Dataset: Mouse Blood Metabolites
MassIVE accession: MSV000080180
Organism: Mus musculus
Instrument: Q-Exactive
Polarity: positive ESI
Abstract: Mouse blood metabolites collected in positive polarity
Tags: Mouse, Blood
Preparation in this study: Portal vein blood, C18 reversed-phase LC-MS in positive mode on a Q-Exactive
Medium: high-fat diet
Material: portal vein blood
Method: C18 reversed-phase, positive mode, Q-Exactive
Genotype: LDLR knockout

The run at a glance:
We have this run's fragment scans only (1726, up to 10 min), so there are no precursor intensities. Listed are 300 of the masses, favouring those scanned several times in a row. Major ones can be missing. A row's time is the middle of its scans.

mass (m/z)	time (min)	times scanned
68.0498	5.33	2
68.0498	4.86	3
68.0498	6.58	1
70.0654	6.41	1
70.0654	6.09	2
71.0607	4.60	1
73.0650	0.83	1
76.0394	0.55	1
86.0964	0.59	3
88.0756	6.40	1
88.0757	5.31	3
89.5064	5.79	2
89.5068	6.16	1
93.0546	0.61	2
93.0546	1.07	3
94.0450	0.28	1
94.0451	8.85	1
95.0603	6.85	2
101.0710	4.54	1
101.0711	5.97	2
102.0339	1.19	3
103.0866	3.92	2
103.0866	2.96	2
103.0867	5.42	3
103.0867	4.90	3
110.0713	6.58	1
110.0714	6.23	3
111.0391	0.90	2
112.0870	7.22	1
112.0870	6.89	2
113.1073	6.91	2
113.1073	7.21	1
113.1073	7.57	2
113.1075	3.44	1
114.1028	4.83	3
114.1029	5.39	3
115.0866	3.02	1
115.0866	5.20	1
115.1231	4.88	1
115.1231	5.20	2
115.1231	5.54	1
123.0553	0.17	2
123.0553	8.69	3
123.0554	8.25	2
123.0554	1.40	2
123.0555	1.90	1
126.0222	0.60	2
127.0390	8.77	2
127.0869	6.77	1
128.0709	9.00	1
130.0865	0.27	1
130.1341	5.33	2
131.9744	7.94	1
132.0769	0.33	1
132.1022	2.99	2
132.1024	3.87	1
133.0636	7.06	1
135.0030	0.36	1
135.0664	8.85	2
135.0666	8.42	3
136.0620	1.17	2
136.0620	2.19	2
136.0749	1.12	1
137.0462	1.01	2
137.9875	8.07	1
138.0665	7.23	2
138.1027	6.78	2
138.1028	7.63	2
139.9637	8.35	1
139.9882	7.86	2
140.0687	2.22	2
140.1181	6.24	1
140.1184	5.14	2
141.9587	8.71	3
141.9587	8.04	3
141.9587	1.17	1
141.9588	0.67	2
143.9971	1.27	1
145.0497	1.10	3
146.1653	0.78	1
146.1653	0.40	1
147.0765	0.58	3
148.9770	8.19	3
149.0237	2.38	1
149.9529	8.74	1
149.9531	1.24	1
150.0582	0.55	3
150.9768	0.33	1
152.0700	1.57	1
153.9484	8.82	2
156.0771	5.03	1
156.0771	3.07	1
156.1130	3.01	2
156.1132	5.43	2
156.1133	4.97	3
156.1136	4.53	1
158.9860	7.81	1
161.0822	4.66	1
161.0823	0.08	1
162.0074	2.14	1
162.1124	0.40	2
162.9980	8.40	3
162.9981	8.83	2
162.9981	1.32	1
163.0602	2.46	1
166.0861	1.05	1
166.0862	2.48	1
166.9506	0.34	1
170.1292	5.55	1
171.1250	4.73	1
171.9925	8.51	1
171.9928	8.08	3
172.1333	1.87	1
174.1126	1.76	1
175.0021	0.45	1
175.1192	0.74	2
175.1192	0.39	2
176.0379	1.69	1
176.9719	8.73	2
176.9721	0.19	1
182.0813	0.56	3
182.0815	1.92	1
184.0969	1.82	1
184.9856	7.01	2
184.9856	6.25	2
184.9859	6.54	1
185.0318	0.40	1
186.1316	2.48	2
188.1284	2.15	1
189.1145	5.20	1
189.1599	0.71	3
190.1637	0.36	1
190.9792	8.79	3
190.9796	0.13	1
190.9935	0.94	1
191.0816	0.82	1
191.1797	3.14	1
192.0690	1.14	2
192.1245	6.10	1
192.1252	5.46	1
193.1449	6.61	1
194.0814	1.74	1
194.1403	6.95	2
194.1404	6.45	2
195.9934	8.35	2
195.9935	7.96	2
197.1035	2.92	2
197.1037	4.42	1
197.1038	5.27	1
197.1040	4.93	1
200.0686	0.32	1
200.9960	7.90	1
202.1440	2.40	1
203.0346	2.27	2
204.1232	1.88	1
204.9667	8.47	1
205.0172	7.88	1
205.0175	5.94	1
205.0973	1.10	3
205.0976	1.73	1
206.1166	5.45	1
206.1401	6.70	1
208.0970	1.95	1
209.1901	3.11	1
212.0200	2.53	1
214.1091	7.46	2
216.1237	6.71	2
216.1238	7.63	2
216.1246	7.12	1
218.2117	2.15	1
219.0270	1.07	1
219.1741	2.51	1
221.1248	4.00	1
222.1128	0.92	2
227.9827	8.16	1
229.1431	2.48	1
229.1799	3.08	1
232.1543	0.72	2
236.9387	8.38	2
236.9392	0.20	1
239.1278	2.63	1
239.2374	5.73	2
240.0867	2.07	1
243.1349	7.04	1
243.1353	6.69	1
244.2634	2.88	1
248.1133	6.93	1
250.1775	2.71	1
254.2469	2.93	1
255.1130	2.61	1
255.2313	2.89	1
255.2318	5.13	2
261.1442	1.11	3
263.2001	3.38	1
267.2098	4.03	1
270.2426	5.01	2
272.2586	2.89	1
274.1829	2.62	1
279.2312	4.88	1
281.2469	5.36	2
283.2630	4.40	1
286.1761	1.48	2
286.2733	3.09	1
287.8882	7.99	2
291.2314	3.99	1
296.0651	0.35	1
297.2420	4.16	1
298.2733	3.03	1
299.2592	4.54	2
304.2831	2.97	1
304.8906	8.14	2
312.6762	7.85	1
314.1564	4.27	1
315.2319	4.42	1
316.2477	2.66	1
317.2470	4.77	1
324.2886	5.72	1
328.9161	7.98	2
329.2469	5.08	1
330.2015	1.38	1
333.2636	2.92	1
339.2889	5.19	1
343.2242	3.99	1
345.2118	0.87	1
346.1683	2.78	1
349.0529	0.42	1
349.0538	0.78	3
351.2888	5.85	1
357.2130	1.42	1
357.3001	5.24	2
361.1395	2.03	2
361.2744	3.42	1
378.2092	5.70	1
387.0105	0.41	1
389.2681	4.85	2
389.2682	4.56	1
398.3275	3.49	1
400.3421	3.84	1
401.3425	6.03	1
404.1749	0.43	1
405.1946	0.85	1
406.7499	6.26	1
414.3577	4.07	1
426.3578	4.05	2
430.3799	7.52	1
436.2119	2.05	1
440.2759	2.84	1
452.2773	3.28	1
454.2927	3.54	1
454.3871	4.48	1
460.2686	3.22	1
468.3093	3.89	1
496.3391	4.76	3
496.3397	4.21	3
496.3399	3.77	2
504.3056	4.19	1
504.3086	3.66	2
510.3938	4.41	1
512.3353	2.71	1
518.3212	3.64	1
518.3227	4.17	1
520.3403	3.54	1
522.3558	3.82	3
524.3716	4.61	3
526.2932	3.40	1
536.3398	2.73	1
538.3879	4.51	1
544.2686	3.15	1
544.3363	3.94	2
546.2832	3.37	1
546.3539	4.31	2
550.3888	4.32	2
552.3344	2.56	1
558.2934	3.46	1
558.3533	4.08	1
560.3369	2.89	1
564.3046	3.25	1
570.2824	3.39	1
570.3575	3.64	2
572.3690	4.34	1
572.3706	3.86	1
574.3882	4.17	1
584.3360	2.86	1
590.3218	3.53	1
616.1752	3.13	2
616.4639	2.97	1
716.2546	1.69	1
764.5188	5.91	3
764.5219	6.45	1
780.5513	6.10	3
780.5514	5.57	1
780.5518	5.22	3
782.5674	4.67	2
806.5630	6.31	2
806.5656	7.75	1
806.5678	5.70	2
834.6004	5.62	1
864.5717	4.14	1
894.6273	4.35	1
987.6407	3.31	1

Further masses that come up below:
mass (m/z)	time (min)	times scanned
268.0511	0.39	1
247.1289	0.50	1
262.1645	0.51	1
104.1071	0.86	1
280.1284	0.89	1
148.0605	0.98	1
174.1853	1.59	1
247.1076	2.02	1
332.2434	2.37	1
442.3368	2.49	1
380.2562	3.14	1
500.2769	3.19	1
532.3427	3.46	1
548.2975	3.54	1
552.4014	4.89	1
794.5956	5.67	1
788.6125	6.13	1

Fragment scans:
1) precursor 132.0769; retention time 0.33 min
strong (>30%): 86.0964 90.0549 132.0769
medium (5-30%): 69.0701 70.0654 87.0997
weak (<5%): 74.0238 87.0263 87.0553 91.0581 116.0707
[M+H]+ of C4H9N3O2, probably Creatine, CN(CC(=O)O)C(=N)N.

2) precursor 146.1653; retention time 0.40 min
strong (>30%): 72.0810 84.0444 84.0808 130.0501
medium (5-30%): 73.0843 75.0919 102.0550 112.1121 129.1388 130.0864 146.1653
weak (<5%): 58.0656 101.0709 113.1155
spermidine, NCCCCNCCCN; C7H19N3, [M+H]+. No standard was run. Some main peaks are unassigned, so the spectrum may be mixed.

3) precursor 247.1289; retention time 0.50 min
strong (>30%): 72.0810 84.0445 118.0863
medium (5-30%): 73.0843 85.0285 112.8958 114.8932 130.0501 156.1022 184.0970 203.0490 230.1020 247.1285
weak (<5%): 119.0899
[M+H]+ of C10H18N2O5; best candidate, uncertain: gamma-glutamylvaline, CC(C)C(NC(=O)CCC(N)C(=O)O)C(=O)O.
Assigned peaks: m/z 247.1285 C10H19N2O5+ (precursor) | m/z 230.1020 C10H16NO5+ (NH3 lost) | m/z 184.0970 C9H14NO3+ (CH5NO2 lost) | m/z 156.1022 C8H14NO2+ (C2H5NO3 lost) | m/z 130.0501 C5H8NO3+ | m/z 118.0863 C5H12NO2+ | m/z 85.0285 C4H5O2+ | m/z 84.0445 C4H6NO+ | m/z 72.0810 C4H10N+
Possible structures for C10H18N2O5 [M+H]+ (probability): gamma-glutamylvaline, CC(C)C(NC(=O)CCC(N)C(=O)O)C(=O)O (0.69) | 2-amino-5-[[(1S)-1-carboxybutyl]amino]-5-oxopentanoic acid, CCCC(NC(=O)CCC(N)C(=O)O)C(=O)O (0.04) | other (0.27)

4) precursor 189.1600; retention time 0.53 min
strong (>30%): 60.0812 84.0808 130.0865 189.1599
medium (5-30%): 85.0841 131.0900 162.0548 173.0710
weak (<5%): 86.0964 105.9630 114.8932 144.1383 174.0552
Nepsilon,nepsilon,nepsilon-trimethyllysine, C9H20N2O2, [M+H]+, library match (level 2). SMILES NC(CCCC[N+](C)(C)C)C(=O)[O-]. (Organic acids and derivatives / Carboxylic acids and derivatives).
Assigned peaks: m/z 189.1599 C9H21N2O2+ (precursor) | m/z 144.1383 C8H18NO+ (CH3NO lost) | m/z 130.0865 C6H12NO2+ (C3H9N lost) | m/z 86.0964 C5H12N+ | m/z 84.0808 C5H10N+ | m/z 60.0812 C3H10N+ protonated trimethylamine

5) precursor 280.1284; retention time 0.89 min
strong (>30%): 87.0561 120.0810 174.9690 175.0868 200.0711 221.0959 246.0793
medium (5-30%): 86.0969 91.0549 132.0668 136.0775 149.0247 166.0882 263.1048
[M+H]+ of C13H17N3O4; probably asparaginyl-phenylalanine, NC(=O)CC(N)C(=O)NC(Cc1ccccc1)C(=O)O or a near isomer. Likely class: Carboxylic acids and derivatives.
Assigned peaks: m/z 200.0711 C12H10NO2+ | m/z 175.0868 C10H11N2O+ | m/z 132.0668 C5H10NO3+ | m/z 120.0810 C8H10N+ | m/z 91.0549 C7H7+ | m/z 87.0561 C3H7N2O+ | m/z 86.0969 C5H12N+

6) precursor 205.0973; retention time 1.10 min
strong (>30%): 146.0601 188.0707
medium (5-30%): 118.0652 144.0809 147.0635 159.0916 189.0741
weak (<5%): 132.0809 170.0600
Neutral formula C11H12N2O2 ([M+H]+); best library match Tryptophan, SMILES NC(Cc1c[nH]c2ccccc12)C(=O)O. Ambiguous: O=C(O)CNCc1c[nH]c2ccccc12 fits too.
Assigned peaks: m/z 188.0707 C11H10NO2+ (NH3 lost) | m/z 170.0600 C11H8NO+ (H2O + NH3 lost) | m/z 159.0916 C10H11N2+ (CH2O2 lost) | m/z 146.0601 C9H8NO+ (C2H5NO lost) | m/z 144.0809 C10H10N+ (CH3NO2 lost) | m/z 132.0809 C9H10N+ (C2H3NO2 lost) | m/z 118.0652 C8H8N+ (C3H5NO2 lost)

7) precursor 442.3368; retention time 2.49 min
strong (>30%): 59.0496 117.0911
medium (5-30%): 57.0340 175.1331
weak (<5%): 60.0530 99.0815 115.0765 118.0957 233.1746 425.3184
[M+NH4]+ of C21H44O8, probably PPG (7), CC(O)COC(C)COC(C)COC(C)COC(C)COC(C)COC(C)CO.
Assigned peaks: m/z 233.1746 C12H25O4+ | m/z 175.1331 C9H19O3+ | m/z 117.0911 C6H13O2+ | m/z 59.0496 C3H7O+ | m/z 57.0340 C3H5O+
Possible structures for C21H44O8 [M+NH4]+ (probability): PPG (7), CC(O)COC(C)COC(C)COC(C)COC(C)COC(C)COC(C)CO (0.86) | CC(O)COCC(C)OCC(C)OCC(C)OCC(C)OCC(C)OCC(C)O (0.03) | other (0.11)

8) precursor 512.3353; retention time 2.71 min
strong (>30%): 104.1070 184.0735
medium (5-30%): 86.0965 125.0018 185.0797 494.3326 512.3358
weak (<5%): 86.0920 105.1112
Tentatively the lipid LPC 16:0;O (C24H50NO8P, [M+H]+).
Assigned peaks: m/z 512.3358 C24H51NO8P+ (precursor) | m/z 184.0735 C5H15NO4P+ | m/z 104.1070 C5H14NO+ | m/z 86.0965 C5H12N+

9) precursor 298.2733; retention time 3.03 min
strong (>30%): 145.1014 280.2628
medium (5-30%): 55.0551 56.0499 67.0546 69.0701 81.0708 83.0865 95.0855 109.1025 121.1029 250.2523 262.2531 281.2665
Tentatively the lipid SPB 18:2;O2 (C18H35NO2, [M+H]+).
Assigned peaks: m/z 280.2628 C18H34NO+ (H2O lost) | m/z 262.2531 C18H32N+ (2 H2O lost) | m/z 250.2523 C17H32N+ (CH4O2 lost) | m/z 145.1014 C11H13+ | m/z 95.0855 C7H11+ | m/z 83.0865 C6H11+ | m/z 81.0708 C6H9+ | m/z 69.0701 C5H9+ | m/z 67.0546 C5H7+ | m/z 56.0499 C3H6N+ | m/z 55.0551 C4H7+

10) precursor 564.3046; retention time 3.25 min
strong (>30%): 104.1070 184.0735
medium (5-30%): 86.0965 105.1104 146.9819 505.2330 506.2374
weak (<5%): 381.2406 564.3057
Tentatively the lipid LPC 20:5 (C28H48NO7P, [M+Na]+).
Assigned peaks: m/z 564.3057 C28H48NNaO7P+ (precursor) | m/z 505.2330 C25H39NaO7P+ (C3H9N lost) | m/z 146.9819 C2H5NaO4P+ | m/z 104.1070 C5H14NO+ | m/z 86.0965 C5H12N+

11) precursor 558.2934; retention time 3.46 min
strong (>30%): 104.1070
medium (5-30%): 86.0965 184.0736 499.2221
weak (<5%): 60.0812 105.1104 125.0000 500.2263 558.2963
Tentatively the lipid LPC 18:2 (C26H50NO7P, [M+K]+). This scan alone may not settle the call.
Assigned peaks: m/z 558.2963 C26H50KNO7P+ (precursor) | m/z 499.2221 C23H41KO7P+ (C3H9N lost) | m/z 104.1070 C5H14NO+ | m/z 86.0965 C5H12N+

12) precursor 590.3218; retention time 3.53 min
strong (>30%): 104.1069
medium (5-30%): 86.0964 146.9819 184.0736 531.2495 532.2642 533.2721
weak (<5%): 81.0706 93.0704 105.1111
Tentatively the lipid LPC 22:6 (C30H50NO7P, [M+Na]+).
Assigned peaks: m/z 531.2495 C27H41NaO7P+ (C3H9N lost) | m/z 146.9819 C2H5NaO4P+ | m/z 104.1069 C5H14NO+ | m/z 86.0964 C5H12N+

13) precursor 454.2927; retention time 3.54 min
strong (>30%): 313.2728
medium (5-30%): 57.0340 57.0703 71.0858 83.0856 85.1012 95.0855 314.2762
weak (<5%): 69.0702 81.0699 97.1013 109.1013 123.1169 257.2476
Fragments are those of a lysophosphatidylethanolamine. Mass fits LPE 16:0, C21H44NO7P, as [M+H]+. The spectrum gives chain length, not branching or attachment site.
Assigned peaks: m/z 313.2728 C19H37O3+ | m/z 109.1013 C8H13+ | m/z 95.0855 C7H11+ | m/z 85.1012 C6H13+ | m/z 83.0856 C6H11+ | m/z 81.0699 C6H9+ | m/z 71.0858 C5H11+ | m/z 57.0703 C4H9+ | m/z 57.0340 C3H5O+

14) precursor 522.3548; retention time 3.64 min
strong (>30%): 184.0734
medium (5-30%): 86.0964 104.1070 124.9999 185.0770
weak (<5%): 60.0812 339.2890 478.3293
LPC 18:1, C26H52NO7P, [M+H]+; lysophosphatidylcholine by its class-specific fragments.
Assigned peaks: m/z 184.0734 C5H15NO4P+ | m/z 124.9999 C2H6O4P+ | m/z 104.1070 C5H14NO+ | m/z 86.0964 C5H12N+

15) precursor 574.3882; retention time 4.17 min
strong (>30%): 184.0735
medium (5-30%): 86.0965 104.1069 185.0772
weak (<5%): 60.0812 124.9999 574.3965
[M+H]+ of LPC 22:3, C30H56NO7P (rule-based lipid annotation). The chain is known only by its carbons and double bonds.
Assigned peaks: m/z 184.0735 C5H15NO4P+ | m/z 124.9999 C2H6O4P+ | m/z 104.1069 C5H14NO+ | m/z 86.0965 C5H12N+

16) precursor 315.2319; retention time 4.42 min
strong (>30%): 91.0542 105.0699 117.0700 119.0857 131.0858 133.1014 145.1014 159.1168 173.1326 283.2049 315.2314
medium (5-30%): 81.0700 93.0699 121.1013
Tentatively the lipid FA 20:5;O methyl ester (C21H32O3, [M+H-H2O]+).
Assigned peaks: m/z 315.2314 C21H31O2+ (precursor) | m/z 283.2049 C20H27O+ (CH4O lost) | m/z 173.1326 C13H17+ | m/z 159.1168 C12H15+ | m/z 145.1014 C11H13+ | m/z 133.1014 C10H13+ | m/z 131.0858 C10H11+ | m/z 121.1013 C9H13+ | m/z 119.0857 C9H11+ | m/z 117.0700 C9H9+ | m/z 105.0699 C8H9+ | m/z 93.0699 C7H9+ | m/z 91.0542 C7H7+ | m/z 81.0700 C6H9+

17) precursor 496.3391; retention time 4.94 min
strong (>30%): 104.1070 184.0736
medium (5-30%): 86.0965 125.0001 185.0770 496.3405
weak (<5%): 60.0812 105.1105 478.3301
Lipid: LPC 16:0 (C24H50NO7P, [M+H]+).
Assigned peaks: m/z 496.3405 C24H51NO7P+ (precursor) | m/z 478.3301 C24H49NO6P+ (H2O lost) | m/z 184.0736 C5H15NO4P+ | m/z 125.0001 C2H6O4P+ | m/z 104.1070 C5H14NO+ | m/z 86.0965 C5H12N+

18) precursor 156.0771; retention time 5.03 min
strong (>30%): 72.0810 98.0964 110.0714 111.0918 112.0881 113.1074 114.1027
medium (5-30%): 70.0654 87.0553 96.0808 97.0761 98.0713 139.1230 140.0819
[M+H]+ of C6H9N3O2; best candidate, uncertain: histidine, NC(Cc1c[nH]cn1)C(=O)O.

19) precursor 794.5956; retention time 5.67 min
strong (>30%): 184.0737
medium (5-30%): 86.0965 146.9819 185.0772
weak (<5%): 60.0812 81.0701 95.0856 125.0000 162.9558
Tentatively the lipid PC O-34:1;O3 (C42H84NO10P, [M+H]+).
Assigned peaks: m/z 184.0737 C5H15NO4P+ | m/z 86.0965 C5H12N+

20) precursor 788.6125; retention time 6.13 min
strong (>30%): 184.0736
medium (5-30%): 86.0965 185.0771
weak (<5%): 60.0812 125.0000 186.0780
Lipid: PC 36:1 (C44H86NO8P, [M+H]+).
Assigned peaks: m/z 184.0736 C5H15NO4P+ | m/z 125.0000 C2H6O4P+ | m/z 86.0965 C5H12N+

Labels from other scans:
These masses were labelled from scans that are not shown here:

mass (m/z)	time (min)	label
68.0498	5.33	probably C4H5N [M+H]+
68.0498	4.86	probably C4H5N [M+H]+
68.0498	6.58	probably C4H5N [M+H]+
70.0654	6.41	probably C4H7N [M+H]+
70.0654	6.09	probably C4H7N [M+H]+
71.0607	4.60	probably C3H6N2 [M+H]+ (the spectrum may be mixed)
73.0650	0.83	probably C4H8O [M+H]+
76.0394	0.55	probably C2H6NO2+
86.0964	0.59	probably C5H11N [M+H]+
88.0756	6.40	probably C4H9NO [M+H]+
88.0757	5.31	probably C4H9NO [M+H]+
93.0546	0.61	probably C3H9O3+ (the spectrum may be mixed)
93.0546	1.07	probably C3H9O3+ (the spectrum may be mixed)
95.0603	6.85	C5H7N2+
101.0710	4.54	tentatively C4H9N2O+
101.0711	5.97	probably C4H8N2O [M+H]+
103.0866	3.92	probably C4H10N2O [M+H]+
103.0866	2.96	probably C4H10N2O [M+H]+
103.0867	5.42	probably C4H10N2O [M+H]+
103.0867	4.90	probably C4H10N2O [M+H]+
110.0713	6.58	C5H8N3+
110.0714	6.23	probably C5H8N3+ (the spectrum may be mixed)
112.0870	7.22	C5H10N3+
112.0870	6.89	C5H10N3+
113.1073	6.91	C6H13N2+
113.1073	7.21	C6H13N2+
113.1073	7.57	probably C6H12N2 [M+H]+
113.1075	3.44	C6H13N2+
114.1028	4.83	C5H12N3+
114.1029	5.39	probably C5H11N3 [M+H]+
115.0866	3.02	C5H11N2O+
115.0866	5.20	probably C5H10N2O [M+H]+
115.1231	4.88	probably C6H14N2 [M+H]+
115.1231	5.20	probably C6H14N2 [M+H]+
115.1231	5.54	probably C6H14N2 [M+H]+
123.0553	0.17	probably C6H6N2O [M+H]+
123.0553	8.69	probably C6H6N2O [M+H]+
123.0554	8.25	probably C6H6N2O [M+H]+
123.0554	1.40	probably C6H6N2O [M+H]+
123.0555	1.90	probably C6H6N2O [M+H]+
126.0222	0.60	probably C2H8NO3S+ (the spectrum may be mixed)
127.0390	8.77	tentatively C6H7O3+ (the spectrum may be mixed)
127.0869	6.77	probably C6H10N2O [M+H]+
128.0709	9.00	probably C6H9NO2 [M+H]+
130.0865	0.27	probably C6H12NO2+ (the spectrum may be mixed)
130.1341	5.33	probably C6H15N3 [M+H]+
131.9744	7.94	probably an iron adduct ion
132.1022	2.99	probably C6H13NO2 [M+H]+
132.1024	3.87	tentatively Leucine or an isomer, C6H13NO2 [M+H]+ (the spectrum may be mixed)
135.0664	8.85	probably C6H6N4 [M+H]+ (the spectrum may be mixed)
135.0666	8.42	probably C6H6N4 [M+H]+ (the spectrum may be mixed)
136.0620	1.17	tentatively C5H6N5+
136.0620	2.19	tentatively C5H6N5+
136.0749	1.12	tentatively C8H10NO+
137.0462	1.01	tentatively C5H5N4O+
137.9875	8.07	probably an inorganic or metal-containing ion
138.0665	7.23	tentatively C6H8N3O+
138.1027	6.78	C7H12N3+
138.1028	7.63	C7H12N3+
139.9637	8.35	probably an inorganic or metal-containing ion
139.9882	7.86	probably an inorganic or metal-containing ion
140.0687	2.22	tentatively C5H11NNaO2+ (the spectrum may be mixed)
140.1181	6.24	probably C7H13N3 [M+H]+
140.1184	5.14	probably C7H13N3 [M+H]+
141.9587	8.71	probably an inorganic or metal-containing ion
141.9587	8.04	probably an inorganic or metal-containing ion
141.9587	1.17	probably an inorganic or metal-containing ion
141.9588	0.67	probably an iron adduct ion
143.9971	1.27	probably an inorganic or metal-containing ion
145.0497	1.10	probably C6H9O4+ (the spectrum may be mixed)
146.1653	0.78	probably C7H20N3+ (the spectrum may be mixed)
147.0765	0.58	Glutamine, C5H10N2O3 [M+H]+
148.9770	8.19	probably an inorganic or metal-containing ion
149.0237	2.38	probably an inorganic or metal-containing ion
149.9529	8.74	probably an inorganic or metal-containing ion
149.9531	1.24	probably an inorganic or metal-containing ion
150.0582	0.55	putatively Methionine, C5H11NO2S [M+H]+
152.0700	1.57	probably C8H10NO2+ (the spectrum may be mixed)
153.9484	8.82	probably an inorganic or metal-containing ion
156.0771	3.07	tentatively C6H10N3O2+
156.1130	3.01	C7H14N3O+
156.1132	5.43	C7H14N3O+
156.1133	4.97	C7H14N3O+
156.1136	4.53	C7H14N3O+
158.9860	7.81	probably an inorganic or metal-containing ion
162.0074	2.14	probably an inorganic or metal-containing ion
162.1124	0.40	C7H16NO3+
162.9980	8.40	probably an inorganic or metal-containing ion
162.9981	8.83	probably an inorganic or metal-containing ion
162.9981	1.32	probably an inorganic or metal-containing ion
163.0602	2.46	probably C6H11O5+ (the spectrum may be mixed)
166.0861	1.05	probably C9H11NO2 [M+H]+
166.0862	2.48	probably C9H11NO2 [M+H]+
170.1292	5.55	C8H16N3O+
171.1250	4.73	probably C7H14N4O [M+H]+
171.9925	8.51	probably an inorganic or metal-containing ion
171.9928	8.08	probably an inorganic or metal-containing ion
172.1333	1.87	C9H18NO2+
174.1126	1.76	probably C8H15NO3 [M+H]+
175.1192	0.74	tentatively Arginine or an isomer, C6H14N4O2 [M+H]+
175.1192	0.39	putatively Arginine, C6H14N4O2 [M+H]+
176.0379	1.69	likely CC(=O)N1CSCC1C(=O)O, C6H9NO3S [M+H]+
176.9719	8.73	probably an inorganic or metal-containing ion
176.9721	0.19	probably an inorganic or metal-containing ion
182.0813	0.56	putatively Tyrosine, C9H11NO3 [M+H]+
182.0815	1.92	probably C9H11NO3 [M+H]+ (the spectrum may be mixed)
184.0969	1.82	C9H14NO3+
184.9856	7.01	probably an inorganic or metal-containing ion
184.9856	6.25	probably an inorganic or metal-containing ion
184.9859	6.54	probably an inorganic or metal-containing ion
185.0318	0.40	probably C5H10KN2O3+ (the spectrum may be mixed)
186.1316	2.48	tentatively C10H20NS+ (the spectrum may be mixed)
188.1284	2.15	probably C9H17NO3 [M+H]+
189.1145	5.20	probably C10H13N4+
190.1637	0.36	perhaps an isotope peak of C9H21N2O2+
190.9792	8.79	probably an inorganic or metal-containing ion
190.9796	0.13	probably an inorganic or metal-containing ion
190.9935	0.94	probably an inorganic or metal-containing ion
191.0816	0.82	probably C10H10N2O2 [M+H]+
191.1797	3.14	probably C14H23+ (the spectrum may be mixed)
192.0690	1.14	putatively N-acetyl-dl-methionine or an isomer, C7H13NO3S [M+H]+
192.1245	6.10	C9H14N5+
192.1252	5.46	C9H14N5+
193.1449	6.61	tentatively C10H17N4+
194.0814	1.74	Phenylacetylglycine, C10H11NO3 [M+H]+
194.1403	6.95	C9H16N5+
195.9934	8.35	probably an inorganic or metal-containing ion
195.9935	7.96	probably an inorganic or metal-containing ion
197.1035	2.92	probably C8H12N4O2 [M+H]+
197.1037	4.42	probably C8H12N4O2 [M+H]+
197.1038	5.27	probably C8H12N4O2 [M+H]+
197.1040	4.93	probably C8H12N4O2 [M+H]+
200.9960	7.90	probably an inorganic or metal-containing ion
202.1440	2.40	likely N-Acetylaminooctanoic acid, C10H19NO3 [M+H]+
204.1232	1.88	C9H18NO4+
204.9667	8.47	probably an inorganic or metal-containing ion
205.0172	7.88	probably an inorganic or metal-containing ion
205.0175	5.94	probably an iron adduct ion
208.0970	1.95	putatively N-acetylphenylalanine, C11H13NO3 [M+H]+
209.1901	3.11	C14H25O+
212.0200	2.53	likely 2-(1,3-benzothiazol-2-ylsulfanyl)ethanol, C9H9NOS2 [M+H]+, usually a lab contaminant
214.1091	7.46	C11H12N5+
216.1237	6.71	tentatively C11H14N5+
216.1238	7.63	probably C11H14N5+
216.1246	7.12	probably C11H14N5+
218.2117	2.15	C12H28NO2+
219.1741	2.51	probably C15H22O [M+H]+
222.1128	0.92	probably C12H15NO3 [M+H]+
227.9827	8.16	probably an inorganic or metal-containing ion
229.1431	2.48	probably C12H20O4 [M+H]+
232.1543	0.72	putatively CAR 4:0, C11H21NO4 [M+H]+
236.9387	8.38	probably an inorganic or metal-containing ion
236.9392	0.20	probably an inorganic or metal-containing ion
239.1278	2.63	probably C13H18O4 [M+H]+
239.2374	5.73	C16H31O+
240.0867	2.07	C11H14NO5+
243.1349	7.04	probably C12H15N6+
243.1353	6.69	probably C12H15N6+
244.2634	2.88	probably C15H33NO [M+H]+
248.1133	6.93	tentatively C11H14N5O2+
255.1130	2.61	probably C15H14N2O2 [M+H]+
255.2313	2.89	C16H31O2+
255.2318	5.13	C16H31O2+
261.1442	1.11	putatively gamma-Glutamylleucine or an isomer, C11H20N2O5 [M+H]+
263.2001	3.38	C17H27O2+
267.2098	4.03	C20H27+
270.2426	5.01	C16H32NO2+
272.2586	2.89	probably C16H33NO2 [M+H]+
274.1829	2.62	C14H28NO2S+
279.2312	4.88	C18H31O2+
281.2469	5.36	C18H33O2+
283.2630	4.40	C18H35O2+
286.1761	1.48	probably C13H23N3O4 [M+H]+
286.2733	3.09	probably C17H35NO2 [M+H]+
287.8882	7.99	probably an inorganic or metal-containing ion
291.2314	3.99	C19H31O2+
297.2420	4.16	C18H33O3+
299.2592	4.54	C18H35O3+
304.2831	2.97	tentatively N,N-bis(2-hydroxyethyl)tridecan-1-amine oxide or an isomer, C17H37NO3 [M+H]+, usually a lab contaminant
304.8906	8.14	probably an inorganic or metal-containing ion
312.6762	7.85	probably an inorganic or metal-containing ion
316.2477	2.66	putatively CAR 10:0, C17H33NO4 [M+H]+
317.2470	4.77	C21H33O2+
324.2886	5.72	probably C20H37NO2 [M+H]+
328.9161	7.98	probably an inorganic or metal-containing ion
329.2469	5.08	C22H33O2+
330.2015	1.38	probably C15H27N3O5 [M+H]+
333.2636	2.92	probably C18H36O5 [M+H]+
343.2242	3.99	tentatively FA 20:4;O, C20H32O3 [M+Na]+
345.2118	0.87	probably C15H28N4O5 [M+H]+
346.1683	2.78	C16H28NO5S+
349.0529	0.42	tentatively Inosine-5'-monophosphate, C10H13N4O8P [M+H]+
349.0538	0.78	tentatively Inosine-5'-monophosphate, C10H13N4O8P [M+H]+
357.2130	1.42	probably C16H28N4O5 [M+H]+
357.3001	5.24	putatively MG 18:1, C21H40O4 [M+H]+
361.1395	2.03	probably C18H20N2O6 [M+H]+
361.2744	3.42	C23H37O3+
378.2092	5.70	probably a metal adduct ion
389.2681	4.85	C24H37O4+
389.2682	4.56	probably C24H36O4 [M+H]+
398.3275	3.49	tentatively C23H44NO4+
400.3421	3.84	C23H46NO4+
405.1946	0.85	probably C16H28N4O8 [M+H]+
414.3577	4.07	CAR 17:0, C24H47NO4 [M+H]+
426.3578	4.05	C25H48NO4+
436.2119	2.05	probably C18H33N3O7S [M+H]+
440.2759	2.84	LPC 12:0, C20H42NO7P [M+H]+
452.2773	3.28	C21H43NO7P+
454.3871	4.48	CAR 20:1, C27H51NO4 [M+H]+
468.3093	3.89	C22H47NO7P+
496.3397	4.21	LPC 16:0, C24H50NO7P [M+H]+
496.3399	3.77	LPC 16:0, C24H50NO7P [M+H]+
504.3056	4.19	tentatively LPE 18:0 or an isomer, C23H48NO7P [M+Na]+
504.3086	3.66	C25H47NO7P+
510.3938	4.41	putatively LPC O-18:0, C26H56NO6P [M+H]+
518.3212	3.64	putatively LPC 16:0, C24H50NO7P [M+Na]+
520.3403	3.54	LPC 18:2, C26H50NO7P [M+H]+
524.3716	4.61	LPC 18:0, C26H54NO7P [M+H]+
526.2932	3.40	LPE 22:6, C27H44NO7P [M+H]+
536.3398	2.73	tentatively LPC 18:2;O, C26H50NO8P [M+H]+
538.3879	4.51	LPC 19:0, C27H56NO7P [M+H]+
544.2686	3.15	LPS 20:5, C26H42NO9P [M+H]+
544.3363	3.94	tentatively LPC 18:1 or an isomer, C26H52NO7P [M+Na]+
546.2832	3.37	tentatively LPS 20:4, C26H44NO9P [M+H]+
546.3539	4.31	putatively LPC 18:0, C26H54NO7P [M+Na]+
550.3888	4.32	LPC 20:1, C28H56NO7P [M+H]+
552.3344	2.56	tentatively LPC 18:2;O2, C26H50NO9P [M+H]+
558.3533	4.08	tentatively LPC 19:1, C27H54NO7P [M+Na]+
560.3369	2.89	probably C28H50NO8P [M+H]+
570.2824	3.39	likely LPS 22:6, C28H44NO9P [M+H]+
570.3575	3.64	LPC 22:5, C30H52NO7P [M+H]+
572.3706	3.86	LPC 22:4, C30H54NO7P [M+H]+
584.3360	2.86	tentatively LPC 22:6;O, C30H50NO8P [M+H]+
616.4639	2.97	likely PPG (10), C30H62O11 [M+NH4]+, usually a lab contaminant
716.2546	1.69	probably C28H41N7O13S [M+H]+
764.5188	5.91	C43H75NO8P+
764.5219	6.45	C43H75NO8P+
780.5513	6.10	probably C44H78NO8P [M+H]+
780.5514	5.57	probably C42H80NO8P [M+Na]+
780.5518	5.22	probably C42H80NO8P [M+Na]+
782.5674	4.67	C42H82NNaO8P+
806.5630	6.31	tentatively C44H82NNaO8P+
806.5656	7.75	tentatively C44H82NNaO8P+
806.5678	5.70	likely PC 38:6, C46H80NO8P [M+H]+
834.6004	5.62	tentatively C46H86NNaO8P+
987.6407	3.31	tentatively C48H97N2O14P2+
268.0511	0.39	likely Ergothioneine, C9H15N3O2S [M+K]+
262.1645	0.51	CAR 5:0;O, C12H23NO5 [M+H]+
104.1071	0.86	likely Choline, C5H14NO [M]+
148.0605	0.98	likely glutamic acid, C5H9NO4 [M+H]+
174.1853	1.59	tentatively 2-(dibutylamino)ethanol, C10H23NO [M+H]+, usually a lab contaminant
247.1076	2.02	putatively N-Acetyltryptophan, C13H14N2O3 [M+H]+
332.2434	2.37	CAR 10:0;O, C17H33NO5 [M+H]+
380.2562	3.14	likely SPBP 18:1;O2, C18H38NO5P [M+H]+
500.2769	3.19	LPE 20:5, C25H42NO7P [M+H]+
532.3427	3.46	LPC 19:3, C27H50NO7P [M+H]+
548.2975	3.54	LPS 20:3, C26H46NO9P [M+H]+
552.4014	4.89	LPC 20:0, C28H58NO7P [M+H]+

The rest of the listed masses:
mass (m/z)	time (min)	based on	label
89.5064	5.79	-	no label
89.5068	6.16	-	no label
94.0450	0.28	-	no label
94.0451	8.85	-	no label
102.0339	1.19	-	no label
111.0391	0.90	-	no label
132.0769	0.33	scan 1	likely Creatine, C4H9N3O2 [M+H]+
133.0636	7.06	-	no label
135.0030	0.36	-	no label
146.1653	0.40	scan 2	likely spermidine, C7H19N3 [M+H]+ (the spectrum may be mixed)
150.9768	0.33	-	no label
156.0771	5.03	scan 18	tentatively histidine, C6H9N3O2 [M+H]+
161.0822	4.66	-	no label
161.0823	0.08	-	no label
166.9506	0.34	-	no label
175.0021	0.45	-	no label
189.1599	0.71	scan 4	putatively Nepsilon,nepsilon,nepsilon-trimethyllysine, C9H20N2O2 [M+H]+
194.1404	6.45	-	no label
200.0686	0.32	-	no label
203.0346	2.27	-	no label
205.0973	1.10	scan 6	putatively Tryptophan or an isomer, C11H12N2O2 [M+H]+
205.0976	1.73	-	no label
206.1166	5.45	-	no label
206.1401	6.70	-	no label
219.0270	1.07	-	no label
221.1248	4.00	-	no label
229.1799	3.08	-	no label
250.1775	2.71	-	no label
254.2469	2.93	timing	probably [M+H-H2O]+ of the molecule that gives 272.2586 (C16H33NO2)
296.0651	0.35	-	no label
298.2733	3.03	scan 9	tentatively SPB 18:2;O2, C18H35NO2 [M+H]+
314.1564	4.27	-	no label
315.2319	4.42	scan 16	tentatively FA 20:5;O methyl ester, C21H32O3 [M+H-H2O]+
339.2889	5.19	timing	probably [M+H-H2O]+ of the molecule that gives 357.3001 (putatively MG 18:1)
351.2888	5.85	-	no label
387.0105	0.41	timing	probably [M+K]+ of the molecule that gives 349.0529 (tentatively Inosine-5'-monophosphate)
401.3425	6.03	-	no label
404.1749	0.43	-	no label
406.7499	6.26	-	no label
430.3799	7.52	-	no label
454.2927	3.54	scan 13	LPE 16:0, C21H44NO7P [M+H]+
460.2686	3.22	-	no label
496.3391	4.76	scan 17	LPC 16:0, C24H50NO7P [M+H]+
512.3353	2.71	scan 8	tentatively LPC 16:0;O, C24H50NO8P [M+H]+
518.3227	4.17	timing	probably [M+Na]+ of the molecule that gives 496.3397 (LPC 16:0)
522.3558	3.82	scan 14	LPC 18:1, C26H52NO7P [M+H]+
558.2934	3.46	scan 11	tentatively LPC 18:2, C26H50NO7P [M+K]+
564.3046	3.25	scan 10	tentatively LPC 20:5, C28H48NO7P [M+Na]+
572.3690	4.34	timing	probably [M+Na]+ of the molecule that gives 550.3888 (LPC 20:1)
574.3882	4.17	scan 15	LPC 22:3, C30H56NO7P [M+H]+
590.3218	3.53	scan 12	tentatively LPC 22:6, C30H50NO7P [M+Na]+
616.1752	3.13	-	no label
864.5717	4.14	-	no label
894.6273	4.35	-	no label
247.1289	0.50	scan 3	tentatively gamma-glutamylvaline, C10H18N2O5 [M+H]+
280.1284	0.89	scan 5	likely asparaginyl-phenylalanine or an isomer, C13H17N3O4 [M+H]+
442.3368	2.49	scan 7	likely PPG (7), C21H44O8 [M+NH4]+, usually a lab contaminant
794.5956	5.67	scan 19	tentatively PC O-34:1;O3, C42H84NO10P [M+H]+
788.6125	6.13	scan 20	PC 36:1, C44H86NO8P [M+H]+

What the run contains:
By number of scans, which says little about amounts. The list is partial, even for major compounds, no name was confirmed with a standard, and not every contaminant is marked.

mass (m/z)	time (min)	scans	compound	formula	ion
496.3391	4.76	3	LPC 16:0	C24H50NO7P	[M+H]+
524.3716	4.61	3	LPC 18:0	C26H54NO7P	[M+H]+
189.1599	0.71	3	putatively Nepsilon,nepsilon,nepsilon-trimethyllysine	C9H20N2O2	[M+H]+
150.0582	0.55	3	putatively Methionine	C5H11NO2S	[M+H]+
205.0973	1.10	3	putatively Tryptophan or an isomer	C11H12N2O2	[M+H]+
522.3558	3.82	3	LPC 18:1	C26H52NO7P	[M+H]+
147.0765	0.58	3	Glutamine	C5H10N2O3	[M+H]+
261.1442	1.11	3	putatively gamma-Glutamylleucine or an isomer	C11H20N2O5	[M+H]+
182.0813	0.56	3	putatively Tyrosine	C9H11NO3	[M+H]+
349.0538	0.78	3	tentatively Inosine-5'-monophosphate	C10H13N4O8P	[M+H]+
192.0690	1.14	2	putatively N-acetyl-dl-methionine or an isomer	C7H13NO3S	[M+H]+
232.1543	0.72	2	putatively CAR 4:0	C11H21NO4	[M+H]+
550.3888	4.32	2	LPC 20:1	C28H56NO7P	[M+H]+
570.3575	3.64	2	LPC 22:5	C30H52NO7P	[M+H]+
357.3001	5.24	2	putatively MG 18:1	C21H40O4	[M+H]+
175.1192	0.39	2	putatively Arginine	C6H14N4O2	[M+H]+
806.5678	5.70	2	likely PC 38:6	C46H80NO8P	[M+H]+
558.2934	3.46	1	tentatively LPC 18:2	C26H50NO7P	[M+K]+
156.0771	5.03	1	tentatively histidine	C6H9N3O2	[M+H]+
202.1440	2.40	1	likely N-Acetylaminooctanoic acid	C10H19NO3	[M+H]+
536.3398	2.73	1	tentatively LPC 18:2;O	C26H50NO8P	[M+H]+
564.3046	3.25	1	tentatively LPC 20:5	C28H48NO7P	[M+Na]+
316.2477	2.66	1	putatively CAR 10:0	C17H33NO4	[M+H]+
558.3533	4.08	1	tentatively LPC 19:1	C27H54NO7P	[M+Na]+
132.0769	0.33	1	likely Creatine	C4H9N3O2	[M+H]+
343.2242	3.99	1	tentatively FA 20:4;O	C20H32O3	[M+Na]+
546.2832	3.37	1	tentatively LPS 20:4	C26H44NO9P	[M+H]+
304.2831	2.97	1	tentatively N,N-bis(2-hydroxyethyl)tridecan-1-amine oxide or an isomer, usually a lab contaminant	C17H37NO3	[M+H]+
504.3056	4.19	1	tentatively LPE 18:0 or an isomer	C23H48NO7P	[M+Na]+
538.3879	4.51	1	LPC 19:0	C27H56NO7P	[M+H]+
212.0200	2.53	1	likely 2-(1,3-benzothiazol-2-ylsulfanyl)ethanol, usually a lab contaminant	C9H9NOS2	[M+H]+
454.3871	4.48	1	CAR 20:1	C27H51NO4	[M+H]+
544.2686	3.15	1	LPS 20:5	C26H42NO9P	[M+H]+
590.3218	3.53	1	tentatively LPC 22:6	C30H50NO7P	[M+Na]+
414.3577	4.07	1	CAR 17:0	C24H47NO4	[M+H]+
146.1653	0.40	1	likely spermidine (the spectrum may be mixed)	C7H19N3	[M+H]+
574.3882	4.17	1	LPC 22:3	C30H56NO7P	[M+H]+
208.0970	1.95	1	putatively N-acetylphenylalanine	C11H13NO3	[M+H]+
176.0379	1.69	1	likely CC(=O)N1CSCC1C(=O)O	C6H9NO3S	[M+H]+
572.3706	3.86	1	LPC 22:4	C30H54NO7P	[M+H]+
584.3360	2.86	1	tentatively LPC 22:6;O	C30H50NO8P	[M+H]+
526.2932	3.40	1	LPE 22:6	C27H44NO7P	[M+H]+
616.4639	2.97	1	likely PPG (10), usually a lab contaminant	C30H62O11	[M+NH4]+
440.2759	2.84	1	LPC 12:0	C20H42NO7P	[M+H]+
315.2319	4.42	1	tentatively FA 20:5;O methyl ester	C21H32O3	[M+H-H2O]+
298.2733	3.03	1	tentatively SPB 18:2;O2	C18H35NO2	[M+H]+
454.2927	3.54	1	LPE 16:0	C21H44NO7P	[M+H]+
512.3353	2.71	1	tentatively LPC 16:0;O	C24H50NO8P	[M+H]+
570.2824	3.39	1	likely LPS 22:6	C28H44NO9P	[M+H]+
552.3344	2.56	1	tentatively LPC 18:2;O2	C26H50NO9P	[M+H]+
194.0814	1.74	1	Phenylacetylglycine	C10H11NO3	[M+H]+
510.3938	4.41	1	putatively LPC O-18:0	C26H56NO6P	[M+H]+
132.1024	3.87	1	tentatively Leucine or an isomer (the spectrum may be mixed)	C6H13NO2	[M+H]+
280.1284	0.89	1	likely asparaginyl-phenylalanine or an isomer	C13H17N3O4	[M+H]+
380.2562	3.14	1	likely SPBP 18:1;O2	C18H38NO5P	[M+H]+
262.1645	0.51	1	CAR 5:0;O	C12H23NO5	[M+H]+
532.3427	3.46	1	LPC 19:3	C27H50NO7P	[M+H]+
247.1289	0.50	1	tentatively gamma-glutamylvaline	C10H18N2O5	[M+H]+
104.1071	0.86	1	likely Choline	C5H14NO	[M]+
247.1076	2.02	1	putatively N-Acetyltryptophan	C13H14N2O3	[M+H]+
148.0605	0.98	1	likely glutamic acid	C5H9NO4	[M+H]+
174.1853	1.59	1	tentatively 2-(dibutylamino)ethanol, usually a lab contaminant	C10H23NO	[M+H]+
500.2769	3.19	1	LPE 20:5	C25H42NO7P	[M+H]+
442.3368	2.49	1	likely PPG (7), usually a lab contaminant	C21H44O8	[M+NH4]+
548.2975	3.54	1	LPS 20:3	C26H46NO9P	[M+H]+
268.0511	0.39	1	likely Ergothioneine	C9H15N3O2S	[M+K]+
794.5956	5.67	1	tentatively PC O-34:1;O3	C42H84NO10P	[M+H]+
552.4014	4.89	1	LPC 20:0	C28H58NO7P	[M+H]+
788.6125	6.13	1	PC 36:1	C44H86NO8P	[M+H]+
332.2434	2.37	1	CAR 10:0;O	C17H33NO5	[M+H]+